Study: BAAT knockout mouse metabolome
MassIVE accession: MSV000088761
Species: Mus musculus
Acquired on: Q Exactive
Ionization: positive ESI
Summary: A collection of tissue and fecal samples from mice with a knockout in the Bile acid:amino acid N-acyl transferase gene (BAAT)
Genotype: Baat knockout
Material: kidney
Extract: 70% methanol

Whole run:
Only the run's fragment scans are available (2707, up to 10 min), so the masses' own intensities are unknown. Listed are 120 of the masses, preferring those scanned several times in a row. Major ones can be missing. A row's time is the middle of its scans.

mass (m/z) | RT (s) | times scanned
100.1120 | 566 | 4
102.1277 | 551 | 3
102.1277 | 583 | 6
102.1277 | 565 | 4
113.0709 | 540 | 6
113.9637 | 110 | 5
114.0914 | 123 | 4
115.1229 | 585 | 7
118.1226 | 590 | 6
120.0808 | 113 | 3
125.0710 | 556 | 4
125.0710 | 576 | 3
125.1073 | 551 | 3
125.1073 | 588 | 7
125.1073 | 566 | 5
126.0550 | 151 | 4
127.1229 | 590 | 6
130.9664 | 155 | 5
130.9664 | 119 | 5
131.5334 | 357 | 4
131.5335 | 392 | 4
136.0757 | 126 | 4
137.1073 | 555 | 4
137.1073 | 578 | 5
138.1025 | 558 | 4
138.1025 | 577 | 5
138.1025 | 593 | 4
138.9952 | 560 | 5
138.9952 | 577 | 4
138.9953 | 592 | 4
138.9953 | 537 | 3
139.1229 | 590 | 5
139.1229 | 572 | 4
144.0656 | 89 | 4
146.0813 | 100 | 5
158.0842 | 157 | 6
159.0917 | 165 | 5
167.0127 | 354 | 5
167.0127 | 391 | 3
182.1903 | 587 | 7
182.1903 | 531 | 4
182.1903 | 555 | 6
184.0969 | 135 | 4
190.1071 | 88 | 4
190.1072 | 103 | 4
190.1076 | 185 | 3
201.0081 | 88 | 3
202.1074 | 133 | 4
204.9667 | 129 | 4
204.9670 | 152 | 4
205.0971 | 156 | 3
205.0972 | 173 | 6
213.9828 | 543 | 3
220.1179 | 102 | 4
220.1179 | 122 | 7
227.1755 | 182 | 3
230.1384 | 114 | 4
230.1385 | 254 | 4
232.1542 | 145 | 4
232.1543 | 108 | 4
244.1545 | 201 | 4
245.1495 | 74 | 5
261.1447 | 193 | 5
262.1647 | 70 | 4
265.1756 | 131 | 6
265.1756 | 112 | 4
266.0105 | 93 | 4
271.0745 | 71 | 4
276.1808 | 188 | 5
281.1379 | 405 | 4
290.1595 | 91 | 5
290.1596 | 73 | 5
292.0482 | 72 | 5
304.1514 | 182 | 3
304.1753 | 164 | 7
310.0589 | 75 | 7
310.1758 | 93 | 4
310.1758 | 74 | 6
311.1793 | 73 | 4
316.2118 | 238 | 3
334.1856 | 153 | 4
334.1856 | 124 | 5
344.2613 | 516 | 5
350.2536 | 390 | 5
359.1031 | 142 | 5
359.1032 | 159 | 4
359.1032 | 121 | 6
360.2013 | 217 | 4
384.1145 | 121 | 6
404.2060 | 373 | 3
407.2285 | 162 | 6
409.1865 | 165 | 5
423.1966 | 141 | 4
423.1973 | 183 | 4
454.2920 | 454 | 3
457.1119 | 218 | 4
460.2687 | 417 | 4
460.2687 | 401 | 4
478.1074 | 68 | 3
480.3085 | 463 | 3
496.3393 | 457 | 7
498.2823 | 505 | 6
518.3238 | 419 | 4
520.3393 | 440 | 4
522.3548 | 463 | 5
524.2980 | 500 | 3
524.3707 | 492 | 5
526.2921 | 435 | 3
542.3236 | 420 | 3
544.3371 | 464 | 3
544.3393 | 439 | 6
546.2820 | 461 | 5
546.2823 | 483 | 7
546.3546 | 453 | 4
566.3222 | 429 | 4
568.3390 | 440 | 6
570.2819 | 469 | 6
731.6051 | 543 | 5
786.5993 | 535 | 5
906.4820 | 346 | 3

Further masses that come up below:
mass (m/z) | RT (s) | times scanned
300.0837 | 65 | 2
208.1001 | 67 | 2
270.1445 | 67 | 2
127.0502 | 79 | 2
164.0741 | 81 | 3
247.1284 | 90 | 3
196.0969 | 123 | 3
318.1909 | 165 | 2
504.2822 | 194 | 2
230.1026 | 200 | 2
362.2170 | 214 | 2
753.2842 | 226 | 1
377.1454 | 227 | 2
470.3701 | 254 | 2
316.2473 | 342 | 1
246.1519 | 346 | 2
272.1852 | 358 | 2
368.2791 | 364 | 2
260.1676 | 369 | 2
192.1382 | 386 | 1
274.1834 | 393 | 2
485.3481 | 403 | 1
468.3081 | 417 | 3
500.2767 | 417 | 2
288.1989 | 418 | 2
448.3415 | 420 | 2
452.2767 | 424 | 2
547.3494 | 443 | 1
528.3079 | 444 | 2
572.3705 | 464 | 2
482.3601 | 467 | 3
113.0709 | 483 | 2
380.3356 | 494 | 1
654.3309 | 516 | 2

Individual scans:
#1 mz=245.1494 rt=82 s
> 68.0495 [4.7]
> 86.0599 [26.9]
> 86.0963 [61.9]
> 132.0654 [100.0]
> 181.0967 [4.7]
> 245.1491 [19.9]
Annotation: [M+H]+ of C11H20N2O4; probably CC(C)CC(N)C(=O)N1CC(O)CC1C(=O)O or a near isomer. Likely class: Carboxylic acids and derivatives.
Peak assignments:
- 68.0495 C4H6N+ (loss of C7H15NO4)
- 86.0599 C4H8NO+ (loss of C7H13NO3)
- 86.0963 C5H12N+ (loss of C6H9NO4)
- 132.0654 C5H10NO3+ (loss of C6H11NO)
- 181.0967 C9H13N2O2+
- 245.1491 C11H21N2O4+ (precursor)

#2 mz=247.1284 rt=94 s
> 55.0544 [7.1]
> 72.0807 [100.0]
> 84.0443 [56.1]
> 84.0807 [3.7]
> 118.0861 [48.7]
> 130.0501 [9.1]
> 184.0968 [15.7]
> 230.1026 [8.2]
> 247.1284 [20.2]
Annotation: Likely gamma-glutamylvaline, CC(C)C(NC(=O)CCC(N)C(=O)O)C(=O)O (C10H18N2O5, [M+H]+). Likely class: Carboxylic acids and derivatives.
Ranked candidates for C10H18N2O5 [M+H]+:
- gamma-glutamylvaline, CC(C)C(NC(=O)CCC(N)C(=O)O)C(=O)O 71%
- 2-amino-5-[[(1S)-1-carboxybutyl]amino]-5-oxopentanoic acid, CCCC(NC(=O)CCC(N)C(=O)O)C(=O)O 4%
- none of these 25%
Peak assignments:
- 55.0544 C4H7+ (loss of C6H12N2O5)
- 72.0807 C4H10N+ valine immonium
- 84.0443 C4H6NO+ (loss of C6H13NO4)
- 118.0861 C5H12NO2+ (*NC(C(=O)O)C(C)C)
- 130.0501 C5H8NO3+ (*C(=O)CCC(N)C(=O)O)
- 184.0968 C9H14NO3+ (loss of CH5NO2)
- 230.1026 C10H16NO5+ (loss of NH3)
- 247.1284 C10H19N2O5+ (precursor)

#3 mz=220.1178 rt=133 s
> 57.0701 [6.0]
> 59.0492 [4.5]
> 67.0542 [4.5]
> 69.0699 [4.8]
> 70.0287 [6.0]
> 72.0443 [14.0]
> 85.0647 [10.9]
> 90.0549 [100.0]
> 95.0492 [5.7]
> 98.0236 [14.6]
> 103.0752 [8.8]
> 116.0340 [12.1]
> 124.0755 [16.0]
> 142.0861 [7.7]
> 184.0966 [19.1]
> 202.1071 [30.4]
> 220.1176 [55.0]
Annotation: [M+H]+ of pantothenic acid (C9H17NO5); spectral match. OC(=O)CCNC(=O)C(O)C(C)(C)CO. Compound class: Organic oxygen compounds > Organooxygen compounds.
Peak assignments:
- 57.0701 C4H9+ (loss of C5H9NO5)
- 59.0492 C3H7O+ (loss of C6H11NO4)
- 67.0542 C5H7+ (loss of C4H11NO5)
- 69.0699 C5H9+ (loss of C4H9NO5)
- 70.0287 C3H4NO+ (loss of C6H14O4)
- 72.0443 C3H6NO+ (loss of C6H12O4)
- 85.0647 C5H9O+ (loss of C4H9NO4)
- 90.0549 C3H8NO2+ (loss of C6H10O3)
- 95.0492 C6H7O+
- 98.0236 C4H4NO2+
- 103.0752 C5H11O2+ (*C(O)C(C)(C)CO)
- 116.0340 C4H6NO3+ (*C(=O)NCCC(=O)O)
- 124.0755 C7H10NO+
- 142.0861 C7H12NO2+ (loss of C2H6O3)
- 184.0966 C9H14NO3+ (loss of 2 H2O)
- 202.1071 C9H16NO4+ (loss of H2O)
- 220.1176 C9H18NO5+ (precursor)

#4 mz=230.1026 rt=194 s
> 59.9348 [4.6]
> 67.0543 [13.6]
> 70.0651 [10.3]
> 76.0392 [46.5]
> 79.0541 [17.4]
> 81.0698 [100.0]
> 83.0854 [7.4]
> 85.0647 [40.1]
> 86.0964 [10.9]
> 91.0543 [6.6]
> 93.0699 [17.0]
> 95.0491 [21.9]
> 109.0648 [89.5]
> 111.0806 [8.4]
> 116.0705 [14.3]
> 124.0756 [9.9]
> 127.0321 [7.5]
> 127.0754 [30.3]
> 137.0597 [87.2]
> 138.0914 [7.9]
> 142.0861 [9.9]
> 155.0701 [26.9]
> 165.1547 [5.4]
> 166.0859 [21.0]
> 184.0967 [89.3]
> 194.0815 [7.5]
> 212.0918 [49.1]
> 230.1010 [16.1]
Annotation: A weak lead: FA 8:2;O2 amide of glycine, C10H15NO5, [M+H]+.
Peak assignments:
- 67.0543 C5H7+ (loss of C5H9NO5)
- 70.0651 C4H8N+ (loss of C6H8O5)
- 76.0392 C2H6NO2+ (loss of C8H10O3)
- 79.0541 C6H7+ (loss of C4H9NO5)
- 81.0698 C6H9+ (loss of C4H7NO5)
- 83.0854 C6H11+ (loss of C4H5NO5)
- 85.0647 C5H9O+ (loss of C5H7NO4)
- 86.0964 C5H12N+ (loss of C5H4O5)
- 91.0543 C7H7+ (loss of C3H9NO5)
- 93.0699 C7H9+ (loss of C3H7NO5)
- 95.0491 C6H7O+ (loss of C4H9NO4)
- 109.0648 C7H9O+ (loss of C3H7NO4)
- 111.0806 C7H11O+ (loss of C3H5NO4)
- 116.0705 C5H10NO2+ (loss of C5H6O3)
- 124.0756 C7H10NO+ (loss of C3H6O4)
- 127.0754 C7H11O2+ (loss of C3H5NO3)
- 137.0597 C8H9O2+ (loss of C2H7NO3)
- 138.0914 C8H12NO+ (loss of C2H4O4)
- 142.0861 C7H12NO2+ (loss of C3H4O3)
- 155.0701 C8H11O3+ (loss of C2H5NO2)
- 166.0859 C9H12NO2+ (loss of CH2O2 + H2O)
- 184.0967 C9H14NO3+ (loss of CH2O2)
- 194.0815 C10H12NO3+ (loss of 2 H2O)
- 212.0918 C10H14NO4+ (loss of H2O)
- 230.1010 C10H16NO5+ (precursor)

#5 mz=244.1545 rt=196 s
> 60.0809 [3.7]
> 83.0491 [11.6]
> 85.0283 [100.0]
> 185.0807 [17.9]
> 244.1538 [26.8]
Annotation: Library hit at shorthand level: CAR 5:1 | C12H22NO4 | [M]+. Belongs to acylcarnitine.
Peak assignments:
- 60.0809 C3H10N+ (loss of C9H12O4)
- 83.0491 C5H7O+ (loss of C7H15NO3)
- 85.0283 C4H5O2+ (loss of C8H17NO2)
- 185.0807 C9H13O4+ (loss of C3H9N)
- 244.1538 C12H22NO4+ (precursor)

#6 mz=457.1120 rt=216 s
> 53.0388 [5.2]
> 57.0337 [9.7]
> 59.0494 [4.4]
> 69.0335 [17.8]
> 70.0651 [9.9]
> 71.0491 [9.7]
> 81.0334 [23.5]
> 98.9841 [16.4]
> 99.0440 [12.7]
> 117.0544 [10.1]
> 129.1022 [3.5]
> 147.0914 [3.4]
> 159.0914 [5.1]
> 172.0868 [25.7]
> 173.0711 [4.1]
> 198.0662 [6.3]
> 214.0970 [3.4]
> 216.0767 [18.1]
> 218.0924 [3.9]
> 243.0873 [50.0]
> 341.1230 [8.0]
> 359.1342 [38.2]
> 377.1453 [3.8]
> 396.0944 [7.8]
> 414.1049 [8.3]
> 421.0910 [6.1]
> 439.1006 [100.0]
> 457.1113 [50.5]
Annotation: [M+H]+, C17H21N4O9P, OC(C(O)COP(=O)(O)O)C(O)Cn1c2nc(=O)[nH]c(=O)c-2nc2cc(C)c(C)cc21, flavin mononucleotide [level 2].
Peak assignments:
- 53.0388 C4H5+
- 57.0337 C3H5O+
- 59.0494 C3H7O+
- 69.0335 C4H5O+
- 70.0651 C4H8N+
- 71.0491 C4H7O+
- 81.0334 C5H5O+
- 98.9841 H4O4P+
- 99.0440 C5H7O2+
- 117.0544 C5H9O3+
- 172.0868 C10H10N3+
- 214.0970 C12H12N3O+
- 216.0767 C11H10N3O2+
- 243.0873 C12H11N4O2+ (*n1c2nc(=O)[nH]c(=O)c-2nc2cc(C)c(C)cc21)
- 359.1342 C17H19N4O5+ (loss of H3PO4)
- 377.1453 C17H21N4O6+ (loss of HPO3)
- 396.0944 C16H19N3O7P+ (loss of CH3NO2)
- 414.1049 C16H21N3O8P+ (loss of HNCO)
- 421.0910 C17H18N4O7P+ (loss of 2 H2O)
- 439.1006 C17H20N4O8P+ (loss of H2O)
- 457.1113 C17H22N4O9P+ (precursor)

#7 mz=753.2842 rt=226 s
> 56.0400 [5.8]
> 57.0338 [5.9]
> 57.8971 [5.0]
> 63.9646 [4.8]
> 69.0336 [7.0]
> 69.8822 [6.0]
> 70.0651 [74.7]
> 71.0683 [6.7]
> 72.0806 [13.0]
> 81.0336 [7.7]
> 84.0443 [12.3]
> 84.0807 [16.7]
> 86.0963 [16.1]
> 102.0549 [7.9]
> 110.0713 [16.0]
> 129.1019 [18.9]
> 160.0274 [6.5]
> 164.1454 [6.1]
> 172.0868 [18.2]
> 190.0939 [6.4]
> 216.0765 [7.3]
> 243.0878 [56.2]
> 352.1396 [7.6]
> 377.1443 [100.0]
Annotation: [2M+H]+ of C17H20N4O6; best candidate, uncertain: Riboflavin, Cc1cc2nc3c(=O)[nH]c(=O)nc-3n(CC(O)C(O)C(O)CO)c2cc1C. Another ion of the same compound would help confirm this.
Peak assignments:
- 57.0338 C3H5O+
- 69.0336 C4H5O+
- 70.0651 C4H8N+
- 72.0806 C4H10N+
- 81.0336 C5H5O+
- 84.0443 C4H6NO+
- 84.0807 C5H10N+
- 86.0963 C5H12N+
- 102.0549 C4H8NO2+
- 110.0713 C5H8N3+
- 129.1019 C6H13N2O+
- 172.0868 C10H10N3+
- 190.0939 C5H12N5O3+
- 216.0765 C11H10N3O2+
- 243.0878 C12H11N4O2+

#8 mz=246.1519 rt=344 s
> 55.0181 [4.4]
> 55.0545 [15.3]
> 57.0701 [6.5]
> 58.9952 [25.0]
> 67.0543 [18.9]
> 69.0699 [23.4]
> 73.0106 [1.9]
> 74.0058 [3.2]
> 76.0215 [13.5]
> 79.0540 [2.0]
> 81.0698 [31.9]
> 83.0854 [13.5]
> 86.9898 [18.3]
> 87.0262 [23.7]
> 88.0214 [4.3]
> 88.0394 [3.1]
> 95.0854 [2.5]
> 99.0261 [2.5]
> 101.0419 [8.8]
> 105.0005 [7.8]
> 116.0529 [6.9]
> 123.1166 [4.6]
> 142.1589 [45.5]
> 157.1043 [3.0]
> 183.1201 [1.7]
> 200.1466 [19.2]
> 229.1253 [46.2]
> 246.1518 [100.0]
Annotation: Likely 2-octyl-1,3-thiazolidine-4-carboxylic acid, CCCCCCCCC1NC(C(=O)O)CS1 (C12H23NO2S, [M+H]+).
Ranked candidates for C12H23NO2S [M+H]+:
- 2-octyl-1,3-thiazolidine-4-carboxylic acid, CCCCCCCCC1NC(C(=O)O)CS1 70%
- none of these 30%
Peak assignments:
- 55.0181 C3H3O+ (loss of C9H21NOS)
- 55.0545 C4H7+ (loss of C8H17NO2S)
- 57.0701 C4H9+ (*CCCC)
- 58.9952 C2H3S+ (loss of C10H21NO2)
- 67.0543 C5H7+ (loss of C7H17NO2S)
- 69.0699 C5H9+ (loss of C7H15NO2S)
- 73.0106 C3H5S+ (loss of C9H19NO2)
- 74.0058 C2H4NS+ (loss of C10H20O2)
- 76.0215 C2H6NS+ (loss of C10H18O2)
- 79.0540 C6H7+
- 81.0698 C6H9+ (loss of C6H15NO2S)
- 83.0854 C6H11+ (loss of C6H13NO2S)
- 86.9898 C3H3OS+ (loss of C9H21NO)
- 87.0262 C4H7S+ (loss of C8H17NO2)
- 88.0214 C3H6NS+ (loss of C9H18O2)
- 88.0394 C3H6NO2+ (loss of C9H18S)
- 95.0854 C7H11+ (loss of C5H13NO2S)
- 99.0261 C5H7S+ (loss of C7H17NO2)
- 101.0419 C5H9S+ (loss of C7H15NO2)
- 105.0005 C3H5O2S+ (loss of C9H19N)
- 116.0529 C5H10NS+ (loss of C7H14O2)
- 123.1166 C9H15+ (loss of C3H9NO2S)
- 142.1589 C9H20N+ (loss of C3H4O2S)
- 157.1043 C9H17S+ (loss of C3H7NO2)
- 200.1466 C11H22NS+ (loss of CH2O2)
- 229.1253 C12H21O2S+ (loss of NH3)
- 246.1518 C12H24NO2S+ (precursor)

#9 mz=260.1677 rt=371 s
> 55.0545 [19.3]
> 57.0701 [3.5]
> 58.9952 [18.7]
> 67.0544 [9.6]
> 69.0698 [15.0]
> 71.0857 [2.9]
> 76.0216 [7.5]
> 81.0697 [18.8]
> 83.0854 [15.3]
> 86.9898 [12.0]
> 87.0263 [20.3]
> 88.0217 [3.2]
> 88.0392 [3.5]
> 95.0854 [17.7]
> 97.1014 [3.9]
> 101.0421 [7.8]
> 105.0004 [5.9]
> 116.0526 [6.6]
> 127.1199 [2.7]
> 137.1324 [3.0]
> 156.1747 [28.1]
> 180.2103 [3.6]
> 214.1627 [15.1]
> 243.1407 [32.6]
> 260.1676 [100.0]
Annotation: [M+H]+ of C13H25NO2S; best candidate, uncertain: 2-nonyl-1,3-thiazolidine-4-carboxylic acid, CCCCCCCCCC1NC(C(=O)O)CS1.
Ranked candidates for C13H25NO2S [M+H]+:
- 2-nonyl-1,3-thiazolidine-4-carboxylic acid, CCCCCCCCCC1NC(C(=O)O)CS1 58%
- none of these 42%
Peak assignments:
- 55.0545 C4H7+
- 57.0701 C4H9+
- 58.9952 C2H3S+
- 67.0544 C5H7+ (loss of C8H19NO2S)
- 69.0698 C5H9+ (loss of C8H17NO2S)
- 71.0857 C5H11+ (loss of C8H15NO2S)
- 76.0216 C2H6NS+ (loss of C11H20O2)
- 81.0697 C6H9+ (loss of C7H17NO2S)
- 83.0854 C6H11+ (loss of C7H15NO2S)
- 86.9898 C3H3OS+ (loss of C10H23NO)
- 87.0263 C4H7S+ (loss of C9H19NO2)
- 88.0217 C3H6NS+ (loss of C10H20O2)
- 88.0392 C3H6NO2+ (loss of C10H20S)
- 95.0854 C7H11+ (loss of C6H15NO2S)
- 97.1014 C7H13+ (loss of C6H13NO2S)
- 101.0421 C5H9S+ (loss of C8H17NO2)
- 105.0004 C3H5O2S+ (loss of C10H21N)
- 116.0526 C5H10NS+ (loss of C8H16O2)
- 137.1324 C10H17+ (loss of C3H9NO2S)
- 156.1747 C10H22N+ (loss of C3H4O2S)
- 214.1627 C12H24NS+ (loss of CH2O2)
- 243.1407 C13H23O2S+ (loss of NH3)
- 260.1676 C13H26NO2S+ (precursor)

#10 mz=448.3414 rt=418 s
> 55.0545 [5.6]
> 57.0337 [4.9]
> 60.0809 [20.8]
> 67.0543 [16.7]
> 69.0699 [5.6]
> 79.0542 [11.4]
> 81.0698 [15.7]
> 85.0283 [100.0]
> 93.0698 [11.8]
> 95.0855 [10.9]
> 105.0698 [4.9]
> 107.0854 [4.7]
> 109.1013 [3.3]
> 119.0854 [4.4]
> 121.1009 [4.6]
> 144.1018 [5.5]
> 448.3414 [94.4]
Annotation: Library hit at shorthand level: CAR 20:4 | C27H45NO4 | [M+H]+. Compound class: acylcarnitine.
Peak assignments:
- 55.0545 C4H7+
- 57.0337 C3H5O+
- 60.0809 C3H10N+
- 67.0543 C5H7+
- 69.0699 C5H9+
- 79.0542 C6H7+
- 81.0698 C6H9+
- 85.0283 C4H5O2+
- 93.0698 C7H9+
- 95.0855 C7H11+
- 105.0698 C8H9+
- 107.0854 C8H11+
- 109.1013 C8H13+
- 119.0854 C9H11+
- 121.1009 C9H13+
- 144.1018 C7H14NO2+
- 448.3414 C27H46NO4+ (precursor)

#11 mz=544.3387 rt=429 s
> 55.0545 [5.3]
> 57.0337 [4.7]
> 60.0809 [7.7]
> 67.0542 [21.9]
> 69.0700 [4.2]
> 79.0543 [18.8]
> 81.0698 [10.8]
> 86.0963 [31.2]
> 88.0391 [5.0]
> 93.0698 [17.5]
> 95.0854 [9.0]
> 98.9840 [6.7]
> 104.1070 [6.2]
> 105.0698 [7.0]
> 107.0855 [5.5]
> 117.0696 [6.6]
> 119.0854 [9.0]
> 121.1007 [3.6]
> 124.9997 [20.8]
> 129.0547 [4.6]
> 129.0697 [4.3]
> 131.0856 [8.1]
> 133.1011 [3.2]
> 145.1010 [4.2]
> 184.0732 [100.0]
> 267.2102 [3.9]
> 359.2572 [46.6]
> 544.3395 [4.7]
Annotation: Level 3: LPC 20:4 | C28H50NO7P | [M+H]+.
Peak assignments:
- 55.0545 C4H7+
- 57.0337 C3H5O+
- 60.0809 C3H10N+
- 67.0542 C5H7+
- 69.0700 C5H9+
- 79.0543 C6H7+
- 81.0698 C6H9+
- 86.0963 C5H12N+
- 88.0391 C3H6NO2+
- 93.0698 C7H9+
- 95.0854 C7H11+
- 98.9840 H4O4P+
- 104.1070 C5H14NO+
- 105.0698 C8H9+
- 107.0855 C8H11+
- 117.0696 C9H9+
- 119.0854 C9H11+
- 124.9997 C2H6O4P+
- 129.0547 C6H9O3+
- 129.0697 C10H9+
- 131.0856 C10H11+
- 145.1010 C11H13+
- 184.0732 C5H15NO4P+
- 359.2572 C23H35O3+
- 544.3395 C28H51NO7P+ (precursor)

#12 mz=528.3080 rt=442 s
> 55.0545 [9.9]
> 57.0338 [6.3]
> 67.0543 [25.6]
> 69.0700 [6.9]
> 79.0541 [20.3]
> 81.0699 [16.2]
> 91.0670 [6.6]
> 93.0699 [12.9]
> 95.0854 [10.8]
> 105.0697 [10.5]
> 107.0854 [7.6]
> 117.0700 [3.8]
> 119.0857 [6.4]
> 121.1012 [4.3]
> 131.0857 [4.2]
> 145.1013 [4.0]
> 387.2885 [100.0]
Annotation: LPE 22:5, C27H46NO7P, [M+H]+; lysophosphatidylethanolamine by its class-specific fragments.
Peak assignments:
- 55.0545 C4H7+
- 57.0338 C3H5O+
- 67.0543 C5H7+
- 69.0700 C5H9+
- 79.0541 C6H7+
- 81.0699 C6H9+
- 93.0699 C7H9+
- 95.0854 C7H11+
- 105.0697 C8H9+
- 107.0854 C8H11+
- 119.0857 C9H11+
- 121.1012 C9H13+
- 131.0857 C10H11+
- 145.1013 C11H13+
- 387.2885 C25H39O3+ (loss of C2H8NO4P)

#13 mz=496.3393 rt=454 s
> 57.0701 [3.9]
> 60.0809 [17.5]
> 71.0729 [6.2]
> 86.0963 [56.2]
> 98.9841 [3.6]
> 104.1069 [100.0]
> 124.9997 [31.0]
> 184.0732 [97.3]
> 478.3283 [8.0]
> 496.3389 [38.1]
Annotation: Lipid: LPC 16:0 (C24H50NO7P, [M+H]+).
Peak assignments:
- 60.0809 C3H10N+
- 86.0963 C5H12N+
- 104.1069 C5H14NO+
- 124.9997 C2H6O4P+
- 184.0732 C5H15NO4P+
- 478.3283 C24H49NO6P+ (loss of H2O)
- 496.3389 C24H51NO7P+ (precursor)

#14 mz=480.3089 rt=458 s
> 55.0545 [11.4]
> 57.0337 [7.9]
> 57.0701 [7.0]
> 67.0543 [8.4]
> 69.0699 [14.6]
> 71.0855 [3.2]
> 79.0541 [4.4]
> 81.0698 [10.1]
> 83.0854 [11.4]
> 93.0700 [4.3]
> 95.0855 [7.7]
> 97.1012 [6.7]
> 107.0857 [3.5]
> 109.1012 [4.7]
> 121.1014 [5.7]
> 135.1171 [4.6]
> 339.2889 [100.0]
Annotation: Lipid: LPE 18:1 (C23H46NO7P, [M+H]+).
Peak assignments:
- 55.0545 C4H7+
- 57.0337 C3H5O+
- 57.0701 C4H9+
- 67.0543 C5H7+
- 69.0699 C5H9+
- 79.0541 C6H7+
- 81.0698 C6H9+
- 83.0854 C6H11+
- 93.0700 C7H9+
- 95.0855 C7H11+
- 97.1012 C7H13+
- 109.1012 C8H13+
- 121.1014 C9H13+
- 135.1171 C10H15+
- 339.2889 C21H39O3+ (loss of C2H8NO4P)

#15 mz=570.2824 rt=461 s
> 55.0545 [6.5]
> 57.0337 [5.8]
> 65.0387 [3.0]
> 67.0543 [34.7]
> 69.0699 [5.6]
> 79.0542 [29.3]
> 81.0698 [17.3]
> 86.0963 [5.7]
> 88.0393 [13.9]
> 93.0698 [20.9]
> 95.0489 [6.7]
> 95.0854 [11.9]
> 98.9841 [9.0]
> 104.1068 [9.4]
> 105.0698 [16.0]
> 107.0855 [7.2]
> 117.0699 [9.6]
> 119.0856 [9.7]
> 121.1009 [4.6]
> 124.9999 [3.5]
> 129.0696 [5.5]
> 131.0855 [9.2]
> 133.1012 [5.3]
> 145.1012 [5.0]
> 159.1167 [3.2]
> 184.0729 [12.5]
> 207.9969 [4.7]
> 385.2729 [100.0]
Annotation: Likely the lipid LPS 22:6 (C28H44NO9P, [M+H]+).
Peak assignments:
- 55.0545 C4H7+
- 57.0337 C3H5O+
- 67.0543 C5H7+
- 69.0699 C5H9+
- 79.0542 C6H7+
- 81.0698 C6H9+
- 86.0963 C5H12N+
- 88.0393 C3H6NO2+
- 93.0698 C7H9+
- 95.0489 C6H7O+
- 95.0854 C7H11+
- 98.9841 H4O4P+
- 104.1068 C5H14NO+
- 105.0698 C8H9+
- 107.0855 C8H11+
- 117.0699 C9H9+
- 119.0856 C9H11+
- 121.1009 C9H13+
- 129.0696 C10H9+
- 131.0855 C10H11+
- 133.1012 C10H13+
- 145.1012 C11H13+
- 184.0729 C5H15NO4P+
- 385.2729 C25H37O3+ (loss of C3H8NO6P)

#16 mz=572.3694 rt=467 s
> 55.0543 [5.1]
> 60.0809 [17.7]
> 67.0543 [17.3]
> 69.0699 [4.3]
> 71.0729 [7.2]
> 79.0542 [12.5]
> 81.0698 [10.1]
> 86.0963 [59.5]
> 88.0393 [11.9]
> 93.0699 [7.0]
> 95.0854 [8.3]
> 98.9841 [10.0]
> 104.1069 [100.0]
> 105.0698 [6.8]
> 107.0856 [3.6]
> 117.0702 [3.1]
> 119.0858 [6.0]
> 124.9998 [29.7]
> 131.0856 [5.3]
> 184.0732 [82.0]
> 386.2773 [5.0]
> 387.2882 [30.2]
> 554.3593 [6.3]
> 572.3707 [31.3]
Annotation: Fragments are those of a lysophosphatidylcholine. Mass fits LPC 22:4, C30H54NO7P, as [M+H]+.
Peak assignments:
- 55.0543 C4H7+
- 60.0809 C3H10N+
- 67.0543 C5H7+
- 69.0699 C5H9+
- 79.0542 C6H7+
- 81.0698 C6H9+
- 86.0963 C5H12N+
- 88.0393 C3H6NO2+
- 93.0699 C7H9+
- 95.0854 C7H11+
- 98.9841 H4O4P+
- 104.1069 C5H14NO+
- 105.0698 C8H9+
- 119.0858 C9H11+
- 124.9998 C2H6O4P+
- 131.0856 C10H11+
- 184.0732 C5H15NO4P+
- 387.2882 C25H39O3+
- 554.3593 C30H53NO6P+ (loss of H2O)
- 572.3707 C30H55NO7P+ (precursor)

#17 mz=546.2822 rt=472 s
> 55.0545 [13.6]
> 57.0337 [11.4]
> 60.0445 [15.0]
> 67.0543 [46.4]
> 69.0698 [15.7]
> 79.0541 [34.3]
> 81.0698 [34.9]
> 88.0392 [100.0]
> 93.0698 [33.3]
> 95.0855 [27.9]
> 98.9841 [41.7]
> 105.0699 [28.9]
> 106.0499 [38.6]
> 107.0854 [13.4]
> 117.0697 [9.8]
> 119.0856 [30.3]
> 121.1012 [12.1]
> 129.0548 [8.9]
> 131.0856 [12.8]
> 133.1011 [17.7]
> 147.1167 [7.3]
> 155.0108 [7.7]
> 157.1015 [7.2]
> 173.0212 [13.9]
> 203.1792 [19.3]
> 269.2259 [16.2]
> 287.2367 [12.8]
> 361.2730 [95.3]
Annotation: A weak lead: LPS 20:4, C26H44NO9P, [M+H]+.
Peak assignments:
- 55.0545 C4H7+
- 57.0337 C3H5O+
- 60.0445 C2H6NO+
- 67.0543 C5H7+
- 69.0698 C5H9+
- 79.0541 C6H7+
- 81.0698 C6H9+
- 88.0392 C3H6NO2+
- 93.0698 C7H9+
- 95.0855 C7H11+
- 98.9841 H4O4P+
- 105.0699 C8H9+
- 106.0499 C3H8NO3+
- 107.0854 C8H11+
- 117.0697 C9H9+
- 119.0856 C9H11+
- 121.1012 C9H13+
- 129.0548 C6H9O3+
- 131.0856 C10H11+
- 133.1011 C10H13+
- 147.1167 C11H15+
- 155.0108 C3H8O5P+
- 157.1015 C12H13+
- 173.0212 C3H10O6P+
- 203.1792 C15H23+
- 269.2259 C20H29+
- 287.2367 C20H31O+
- 361.2730 C23H37O3+ (loss of C3H8NO6P)

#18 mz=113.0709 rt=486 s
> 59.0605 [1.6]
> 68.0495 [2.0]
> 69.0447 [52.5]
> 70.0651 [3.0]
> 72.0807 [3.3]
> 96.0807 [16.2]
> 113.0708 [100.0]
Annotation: Likely OCCn1ccnc1 (C5H8N2O, [M+H]+). Likely class: Azoles.
Ranked candidates for C5H8N2O [M+H]+:
- OCCn1ccnc1 75%
- none of these 25%
Peak assignments:
- 69.0447 C3H5N2+ (loss of C2H4O)
- 70.0651 C4H8N+ (loss of HNCO)
- 113.0708 C5H9N2O+ (precursor)

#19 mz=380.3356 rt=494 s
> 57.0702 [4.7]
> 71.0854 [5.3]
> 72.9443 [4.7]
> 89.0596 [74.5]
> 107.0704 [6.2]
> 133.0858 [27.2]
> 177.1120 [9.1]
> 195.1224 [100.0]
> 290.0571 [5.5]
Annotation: [M+NH4]+ of C20H42O5; a weak lead is 3,6,9,12-Tetraoxatetracosan-1-ol, CCCCCCCCCCCCOCCOCCOCCOCCO or something close to it. Likely class: Organooxygen compounds.
Peak assignments:
- 57.0702 C4H9+
- 71.0854 C5H11+
- 107.0704 C4H11O3+
- 195.1224 C8H19O5+ (loss of C12H27N)

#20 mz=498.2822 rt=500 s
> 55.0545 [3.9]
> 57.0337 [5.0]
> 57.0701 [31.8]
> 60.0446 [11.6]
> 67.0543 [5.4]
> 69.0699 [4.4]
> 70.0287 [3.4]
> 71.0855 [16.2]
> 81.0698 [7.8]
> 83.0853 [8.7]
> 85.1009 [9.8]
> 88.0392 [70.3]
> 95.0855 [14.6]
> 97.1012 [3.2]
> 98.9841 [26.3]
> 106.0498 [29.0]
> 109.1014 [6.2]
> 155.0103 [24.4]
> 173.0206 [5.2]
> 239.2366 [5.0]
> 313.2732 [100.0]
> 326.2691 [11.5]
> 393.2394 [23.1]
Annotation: A weak lead: LPS 16:0, C22H44NO9P, [M+H]+.
Peak assignments:
- 57.0337 C3H5O+
- 57.0701 C4H9+
- 60.0446 C2H6NO+
- 67.0543 C5H7+
- 69.0699 C5H9+
- 71.0855 C5H11+
- 81.0698 C6H9+
- 83.0853 C6H11+
- 85.1009 C6H13+
- 88.0392 C3H6NO2+
- 95.0855 C7H11+
- 98.9841 H4O4P+
- 106.0498 C3H8NO3+
- 109.1014 C8H13+
- 155.0103 C3H8O5P+
- 173.0206 C3H10O6P+
- 239.2366 C16H31O+
- 313.2732 C19H37O3+ (loss of C3H8NO6P)
- 326.2691 C19H36NO3+ (loss of C3H9O6P)
- 393.2394 C19H38O6P+ (loss of C3H7NO3)

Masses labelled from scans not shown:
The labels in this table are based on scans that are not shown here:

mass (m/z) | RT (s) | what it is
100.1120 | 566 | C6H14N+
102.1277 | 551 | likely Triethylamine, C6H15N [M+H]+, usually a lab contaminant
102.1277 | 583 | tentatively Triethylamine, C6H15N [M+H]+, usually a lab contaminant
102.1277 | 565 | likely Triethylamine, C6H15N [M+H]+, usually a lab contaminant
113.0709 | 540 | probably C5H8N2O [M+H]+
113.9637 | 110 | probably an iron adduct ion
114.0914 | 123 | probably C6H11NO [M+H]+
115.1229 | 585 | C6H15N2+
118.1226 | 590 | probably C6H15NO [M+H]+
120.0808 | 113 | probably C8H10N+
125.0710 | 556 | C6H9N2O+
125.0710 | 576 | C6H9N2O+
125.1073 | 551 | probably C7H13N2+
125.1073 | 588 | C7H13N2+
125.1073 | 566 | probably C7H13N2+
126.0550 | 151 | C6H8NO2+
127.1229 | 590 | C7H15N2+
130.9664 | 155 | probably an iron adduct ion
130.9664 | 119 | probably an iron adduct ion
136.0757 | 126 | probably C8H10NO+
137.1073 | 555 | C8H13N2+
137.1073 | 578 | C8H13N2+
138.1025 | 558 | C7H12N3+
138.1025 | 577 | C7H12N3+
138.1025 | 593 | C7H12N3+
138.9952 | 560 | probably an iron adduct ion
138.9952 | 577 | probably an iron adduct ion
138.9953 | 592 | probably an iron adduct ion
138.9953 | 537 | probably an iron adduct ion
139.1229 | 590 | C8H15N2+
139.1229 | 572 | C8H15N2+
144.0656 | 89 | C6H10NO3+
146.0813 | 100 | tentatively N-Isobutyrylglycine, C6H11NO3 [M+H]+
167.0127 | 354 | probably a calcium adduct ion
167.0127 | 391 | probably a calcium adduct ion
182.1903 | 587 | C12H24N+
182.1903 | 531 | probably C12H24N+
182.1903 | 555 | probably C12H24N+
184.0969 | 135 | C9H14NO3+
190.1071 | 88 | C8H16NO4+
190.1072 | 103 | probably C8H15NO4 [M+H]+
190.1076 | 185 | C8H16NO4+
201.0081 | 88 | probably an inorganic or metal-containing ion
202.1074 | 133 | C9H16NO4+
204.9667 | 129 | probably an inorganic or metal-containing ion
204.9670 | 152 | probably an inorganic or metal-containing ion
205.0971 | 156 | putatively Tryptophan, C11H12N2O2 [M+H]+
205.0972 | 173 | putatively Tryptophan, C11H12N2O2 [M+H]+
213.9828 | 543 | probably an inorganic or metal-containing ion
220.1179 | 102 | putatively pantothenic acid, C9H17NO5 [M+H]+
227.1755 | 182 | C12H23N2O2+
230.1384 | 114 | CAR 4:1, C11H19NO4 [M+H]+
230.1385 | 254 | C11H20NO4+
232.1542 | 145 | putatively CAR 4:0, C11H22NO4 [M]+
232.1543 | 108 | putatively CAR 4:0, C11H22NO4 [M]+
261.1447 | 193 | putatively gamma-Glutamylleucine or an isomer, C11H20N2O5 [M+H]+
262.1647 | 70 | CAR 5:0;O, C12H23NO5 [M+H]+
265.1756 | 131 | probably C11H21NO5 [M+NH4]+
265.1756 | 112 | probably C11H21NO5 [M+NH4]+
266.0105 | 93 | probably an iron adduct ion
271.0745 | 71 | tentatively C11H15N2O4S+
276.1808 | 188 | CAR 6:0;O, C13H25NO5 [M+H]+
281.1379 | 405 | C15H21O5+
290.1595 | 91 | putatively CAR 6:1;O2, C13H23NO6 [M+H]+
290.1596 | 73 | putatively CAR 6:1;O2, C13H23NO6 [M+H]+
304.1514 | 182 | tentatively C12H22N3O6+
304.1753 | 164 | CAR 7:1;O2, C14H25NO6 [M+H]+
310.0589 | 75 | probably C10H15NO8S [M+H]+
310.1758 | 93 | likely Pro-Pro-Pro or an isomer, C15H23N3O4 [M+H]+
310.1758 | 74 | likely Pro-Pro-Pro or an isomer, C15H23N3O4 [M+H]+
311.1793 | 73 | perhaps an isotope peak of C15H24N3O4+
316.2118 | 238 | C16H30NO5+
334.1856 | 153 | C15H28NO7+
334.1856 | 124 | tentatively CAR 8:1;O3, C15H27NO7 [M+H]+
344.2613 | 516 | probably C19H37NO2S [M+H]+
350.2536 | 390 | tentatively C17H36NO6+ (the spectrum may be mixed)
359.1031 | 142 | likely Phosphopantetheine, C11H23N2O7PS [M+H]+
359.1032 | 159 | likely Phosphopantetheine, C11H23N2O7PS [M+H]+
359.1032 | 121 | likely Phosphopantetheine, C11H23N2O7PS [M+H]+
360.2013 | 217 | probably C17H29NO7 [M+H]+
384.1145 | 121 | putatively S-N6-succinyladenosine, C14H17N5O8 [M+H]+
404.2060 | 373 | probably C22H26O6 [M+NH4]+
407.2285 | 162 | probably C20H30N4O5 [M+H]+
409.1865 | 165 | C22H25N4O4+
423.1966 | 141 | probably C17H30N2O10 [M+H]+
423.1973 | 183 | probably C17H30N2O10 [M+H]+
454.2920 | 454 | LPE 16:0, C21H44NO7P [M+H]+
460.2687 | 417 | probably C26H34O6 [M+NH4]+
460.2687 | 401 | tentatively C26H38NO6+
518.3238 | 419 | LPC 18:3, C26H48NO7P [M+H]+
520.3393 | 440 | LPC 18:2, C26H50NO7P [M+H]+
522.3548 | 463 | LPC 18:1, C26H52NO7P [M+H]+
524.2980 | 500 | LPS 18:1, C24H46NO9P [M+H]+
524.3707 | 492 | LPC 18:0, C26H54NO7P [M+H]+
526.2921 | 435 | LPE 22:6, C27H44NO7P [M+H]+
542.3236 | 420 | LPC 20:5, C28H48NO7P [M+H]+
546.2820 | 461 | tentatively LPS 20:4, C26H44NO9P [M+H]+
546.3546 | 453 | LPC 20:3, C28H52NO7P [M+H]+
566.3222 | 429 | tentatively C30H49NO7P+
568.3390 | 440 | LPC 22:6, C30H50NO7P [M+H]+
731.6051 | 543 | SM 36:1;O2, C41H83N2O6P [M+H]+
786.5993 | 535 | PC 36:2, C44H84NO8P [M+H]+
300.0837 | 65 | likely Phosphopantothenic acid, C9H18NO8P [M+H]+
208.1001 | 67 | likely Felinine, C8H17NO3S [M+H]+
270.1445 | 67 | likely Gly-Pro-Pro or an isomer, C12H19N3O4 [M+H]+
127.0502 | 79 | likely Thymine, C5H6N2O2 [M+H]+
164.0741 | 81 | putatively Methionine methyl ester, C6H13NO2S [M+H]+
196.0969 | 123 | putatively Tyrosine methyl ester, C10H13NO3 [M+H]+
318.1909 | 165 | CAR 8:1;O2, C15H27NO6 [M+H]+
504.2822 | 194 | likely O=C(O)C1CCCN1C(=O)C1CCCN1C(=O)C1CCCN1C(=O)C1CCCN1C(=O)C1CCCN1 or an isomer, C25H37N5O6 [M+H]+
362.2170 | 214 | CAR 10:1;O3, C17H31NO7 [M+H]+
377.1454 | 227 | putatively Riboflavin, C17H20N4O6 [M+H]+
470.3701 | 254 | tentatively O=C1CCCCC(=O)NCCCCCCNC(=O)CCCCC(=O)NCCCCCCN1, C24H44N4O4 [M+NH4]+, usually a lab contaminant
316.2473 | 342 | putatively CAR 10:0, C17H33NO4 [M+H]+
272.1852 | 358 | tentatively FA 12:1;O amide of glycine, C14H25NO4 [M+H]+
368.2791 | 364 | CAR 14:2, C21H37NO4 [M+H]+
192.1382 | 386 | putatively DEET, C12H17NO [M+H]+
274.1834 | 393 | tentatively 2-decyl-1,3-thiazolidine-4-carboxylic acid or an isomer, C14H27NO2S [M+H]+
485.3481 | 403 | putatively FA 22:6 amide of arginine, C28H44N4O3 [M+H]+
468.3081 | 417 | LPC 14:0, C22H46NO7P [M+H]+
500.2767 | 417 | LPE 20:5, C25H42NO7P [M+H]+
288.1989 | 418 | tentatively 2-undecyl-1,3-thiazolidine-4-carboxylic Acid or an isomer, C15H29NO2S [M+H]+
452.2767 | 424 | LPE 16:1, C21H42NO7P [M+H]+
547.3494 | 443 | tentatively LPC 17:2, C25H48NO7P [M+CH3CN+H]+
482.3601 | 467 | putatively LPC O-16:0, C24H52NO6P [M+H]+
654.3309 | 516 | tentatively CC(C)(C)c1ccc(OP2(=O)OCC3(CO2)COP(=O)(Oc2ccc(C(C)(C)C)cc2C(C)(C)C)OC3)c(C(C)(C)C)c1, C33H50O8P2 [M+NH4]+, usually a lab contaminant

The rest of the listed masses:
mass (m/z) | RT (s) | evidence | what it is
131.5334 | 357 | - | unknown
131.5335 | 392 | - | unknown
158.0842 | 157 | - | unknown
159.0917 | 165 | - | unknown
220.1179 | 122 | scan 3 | putatively pantothenic acid, C9H17NO5 [M+H]+
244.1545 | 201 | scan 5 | putatively CAR 5:1, C12H22NO4 [M]+
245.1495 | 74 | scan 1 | likely CC(C)CC(N)C(=O)N1CC(O)CC1C(=O)O or an isomer, C11H20N2O4 [M+H]+
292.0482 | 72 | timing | probably [M+H-H2O]+ of the molecule that gives 310.0589 (C10H15NO8S)
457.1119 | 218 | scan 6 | putatively flavin mononucleotide, C17H21N4O9P [M+H]+
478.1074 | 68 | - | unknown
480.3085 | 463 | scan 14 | LPE 18:1, C23H46NO7P [M+H]+
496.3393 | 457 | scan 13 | LPC 16:0, C24H50NO7P [M+H]+
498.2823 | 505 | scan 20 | tentatively LPS 16:0, C22H44NO9P [M+H]+
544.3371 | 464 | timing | probably [M+Na]+ of the molecule that gives 522.3548 (LPC 18:1)
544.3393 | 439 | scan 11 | LPC 20:4, C28H50NO7P [M+H]+
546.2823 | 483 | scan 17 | tentatively LPS 20:4, C26H44NO9P [M+H]+
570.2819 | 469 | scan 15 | likely LPS 22:6, C28H44NO9P [M+H]+
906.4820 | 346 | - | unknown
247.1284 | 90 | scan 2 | likely gamma-glutamylvaline, C10H18N2O5 [M+H]+
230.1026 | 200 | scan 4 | tentatively FA 8:2;O2 amide of glycine, C10H15NO5 [M+H]+
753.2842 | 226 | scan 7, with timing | probably [2M+H]+ of the molecule that gives 377.1454 (putatively Riboflavin)
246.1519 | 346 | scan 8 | likely 2-octyl-1,3-thiazolidine-4-carboxylic acid, C12H23NO2S [M+H]+
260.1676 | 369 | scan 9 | tentatively 2-nonyl-1,3-thiazolidine-4-carboxylic acid, C13H25NO2S [M+H]+
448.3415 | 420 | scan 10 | putatively CAR 20:4, C27H45NO4 [M+H]+
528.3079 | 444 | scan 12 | LPE 22:5, C27H46NO7P [M+H]+
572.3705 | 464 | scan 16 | LPC 22:4, C30H54NO7P [M+H]+
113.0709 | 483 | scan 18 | likely OCCn1ccnc1, C5H8N2O [M+H]+
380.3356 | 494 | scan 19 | tentatively 3,6,9,12-Tetraoxatetracosan-1-ol or an isomer, C20H42O5 [M+NH4]+, usually a lab contaminant

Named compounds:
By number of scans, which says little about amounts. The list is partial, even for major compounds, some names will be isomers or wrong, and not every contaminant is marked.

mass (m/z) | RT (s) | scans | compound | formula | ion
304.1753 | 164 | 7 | CAR 7:1;O2 | C14H25NO6 | [M+H]+
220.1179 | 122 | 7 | putatively pantothenic acid | C9H17NO5 | [M+H]+
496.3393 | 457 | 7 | LPC 16:0 | C24H50NO7P | [M+H]+
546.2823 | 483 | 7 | tentatively LPS 20:4 | C26H44NO9P | [M+H]+
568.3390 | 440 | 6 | LPC 22:6 | C30H50NO7P | [M+H]+
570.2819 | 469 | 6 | likely LPS 22:6 | C28H44NO9P | [M+H]+
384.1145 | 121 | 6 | putatively S-N6-succinyladenosine | C14H17N5O8 | [M+H]+
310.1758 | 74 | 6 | likely Pro-Pro-Pro or an isomer | C15H23N3O4 | [M+H]+
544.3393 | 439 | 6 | LPC 20:4 | C28H50NO7P | [M+H]+
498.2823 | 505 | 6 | tentatively LPS 16:0 | C22H44NO9P | [M+H]+
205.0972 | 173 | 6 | putatively Tryptophan | C11H12N2O2 | [M+H]+
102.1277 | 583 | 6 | tentatively Triethylamine, usually a lab contaminant | C6H15N | [M+H]+
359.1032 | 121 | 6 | likely Phosphopantetheine | C11H23N2O7PS | [M+H]+
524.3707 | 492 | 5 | LPC 18:0 | C26H54NO7P | [M+H]+
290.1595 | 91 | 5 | putatively CAR 6:1;O2 | C13H23NO6 | [M+H]+
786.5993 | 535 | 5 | PC 36:2 | C44H84NO8P | [M+H]+
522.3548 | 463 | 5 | LPC 18:1 | C26H52NO7P | [M+H]+
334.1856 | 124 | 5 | tentatively CAR 8:1;O3 | C15H27NO7 | [M+H]+
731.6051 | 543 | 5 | SM 36:1;O2 | C41H83N2O6P | [M+H]+
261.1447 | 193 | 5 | putatively gamma-Glutamylleucine or an isomer | C11H20N2O5 | [M+H]+
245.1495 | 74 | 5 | likely CC(C)CC(N)C(=O)N1CC(O)CC1C(=O)O or an isomer | C11H20N2O4 | [M+H]+
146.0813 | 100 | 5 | tentatively N-Isobutyrylglycine | C6H11NO3 | [M+H]+
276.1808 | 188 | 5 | CAR 6:0;O | C13H25NO5 | [M+H]+
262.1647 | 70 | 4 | CAR 5:0;O | C12H23NO5 | [M+H]+
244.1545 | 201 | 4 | putatively CAR 5:1 | C12H22NO4 | [M]+
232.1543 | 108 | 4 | putatively CAR 4:0 | C11H22NO4 | [M]+
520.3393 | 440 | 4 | LPC 18:2 | C26H50NO7P | [M+H]+
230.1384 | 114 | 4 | CAR 4:1 | C11H19NO4 | [M+H]+
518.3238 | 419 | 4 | LPC 18:3 | C26H48NO7P | [M+H]+
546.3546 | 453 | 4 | LPC 20:3 | C28H52NO7P | [M+H]+
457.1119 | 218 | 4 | putatively flavin mononucleotide | C17H21N4O9P | [M+H]+
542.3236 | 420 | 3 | LPC 20:5 | C28H48NO7P | [M+H]+
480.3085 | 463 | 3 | LPE 18:1 | C23H46NO7P | [M+H]+
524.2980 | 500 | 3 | LPS 18:1 | C24H46NO9P | [M+H]+
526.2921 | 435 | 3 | LPE 22:6 | C27H44NO7P | [M+H]+
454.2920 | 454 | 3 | LPE 16:0 | C21H44NO7P | [M+H]+
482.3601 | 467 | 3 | putatively LPC O-16:0 | C24H52NO6P | [M+H]+
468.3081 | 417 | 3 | LPC 14:0 | C22H46NO7P | [M+H]+
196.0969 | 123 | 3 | putatively Tyrosine methyl ester | C10H13NO3 | [M+H]+
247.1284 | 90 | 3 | likely gamma-glutamylvaline | C10H18N2O5 | [M+H]+
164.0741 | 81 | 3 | putatively Methionine methyl ester | C6H13NO2S | [M+H]+
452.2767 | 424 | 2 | LPE 16:1 | C21H42NO7P | [M+H]+
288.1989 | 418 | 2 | tentatively 2-undecyl-1,3-thiazolidine-4-carboxylic Acid or an isomer | C15H29NO2S | [M+H]+
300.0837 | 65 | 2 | likely Phosphopantothenic acid | C9H18NO8P | [M+H]+
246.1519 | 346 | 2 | likely 2-octyl-1,3-thiazolidine-4-carboxylic acid | C12H23NO2S | [M+H]+
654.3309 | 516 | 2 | tentatively CC(C)(C)c1ccc(OP2(=O)OCC3(CO2)COP(=O)(Oc2ccc(C(C)(C)C)cc2C(C)(C)C)OC3)c(C(C)(C)C)c1, usually a lab contaminant | C33H50O8P2 | [M+NH4]+
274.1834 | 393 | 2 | tentatively 2-decyl-1,3-thiazolidine-4-carboxylic acid or an isomer | C14H27NO2S | [M+H]+
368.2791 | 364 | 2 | CAR 14:2 | C21H37NO4 | [M+H]+
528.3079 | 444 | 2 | LPE 22:5 | C27H46NO7P | [M+H]+
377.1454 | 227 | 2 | putatively Riboflavin | C17H20N4O6 | [M+H]+
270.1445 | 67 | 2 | likely Gly-Pro-Pro or an isomer | C12H19N3O4 | [M+H]+
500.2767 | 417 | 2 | LPE 20:5 | C25H42NO7P | [M+H]+
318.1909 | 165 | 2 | CAR 8:1;O2 | C15H27NO6 | [M+H]+
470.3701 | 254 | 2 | tentatively O=C1CCCCC(=O)NCCCCCCNC(=O)CCCCC(=O)NCCCCCCN1, usually a lab contaminant | C24H44N4O4 | [M+NH4]+
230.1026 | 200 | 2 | tentatively FA 8:2;O2 amide of glycine | C10H15NO5 | [M+H]+
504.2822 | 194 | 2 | likely O=C(O)C1CCCN1C(=O)C1CCCN1C(=O)C1CCCN1C(=O)C1CCCN1C(=O)C1CCCN1 or an isomer | C25H37N5O6 | [M+H]+
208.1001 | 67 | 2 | likely Felinine | C8H17NO3S | [M+H]+
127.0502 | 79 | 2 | likely Thymine | C5H6N2O2 | [M+H]+
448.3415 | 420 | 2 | putatively CAR 20:4 | C27H45NO4 | [M+H]+
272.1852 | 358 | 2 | tentatively FA 12:1;O amide of glycine | C14H25NO4 | [M+H]+
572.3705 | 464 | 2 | LPC 22:4 | C30H54NO7P | [M+H]+
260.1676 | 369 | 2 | tentatively 2-nonyl-1,3-thiazolidine-4-carboxylic acid | C13H25NO2S | [M+H]+
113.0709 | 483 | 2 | likely OCCn1ccnc1 | C5H8N2O | [M+H]+
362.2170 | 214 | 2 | CAR 10:1;O3 | C17H31NO7 | [M+H]+
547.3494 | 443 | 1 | tentatively LPC 17:2 | C25H48NO7P | [M+CH3CN+H]+
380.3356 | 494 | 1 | tentatively 3,6,9,12-Tetraoxatetracosan-1-ol or an isomer, usually a lab contaminant | C20H42O5 | [M+NH4]+
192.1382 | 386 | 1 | putatively DEET | C12H17NO | [M+H]+
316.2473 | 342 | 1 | putatively CAR 10:0 | C17H33NO4 | [M+H]+
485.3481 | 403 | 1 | putatively FA 22:6 amide of arginine | C28H44N4O3 | [M+H]+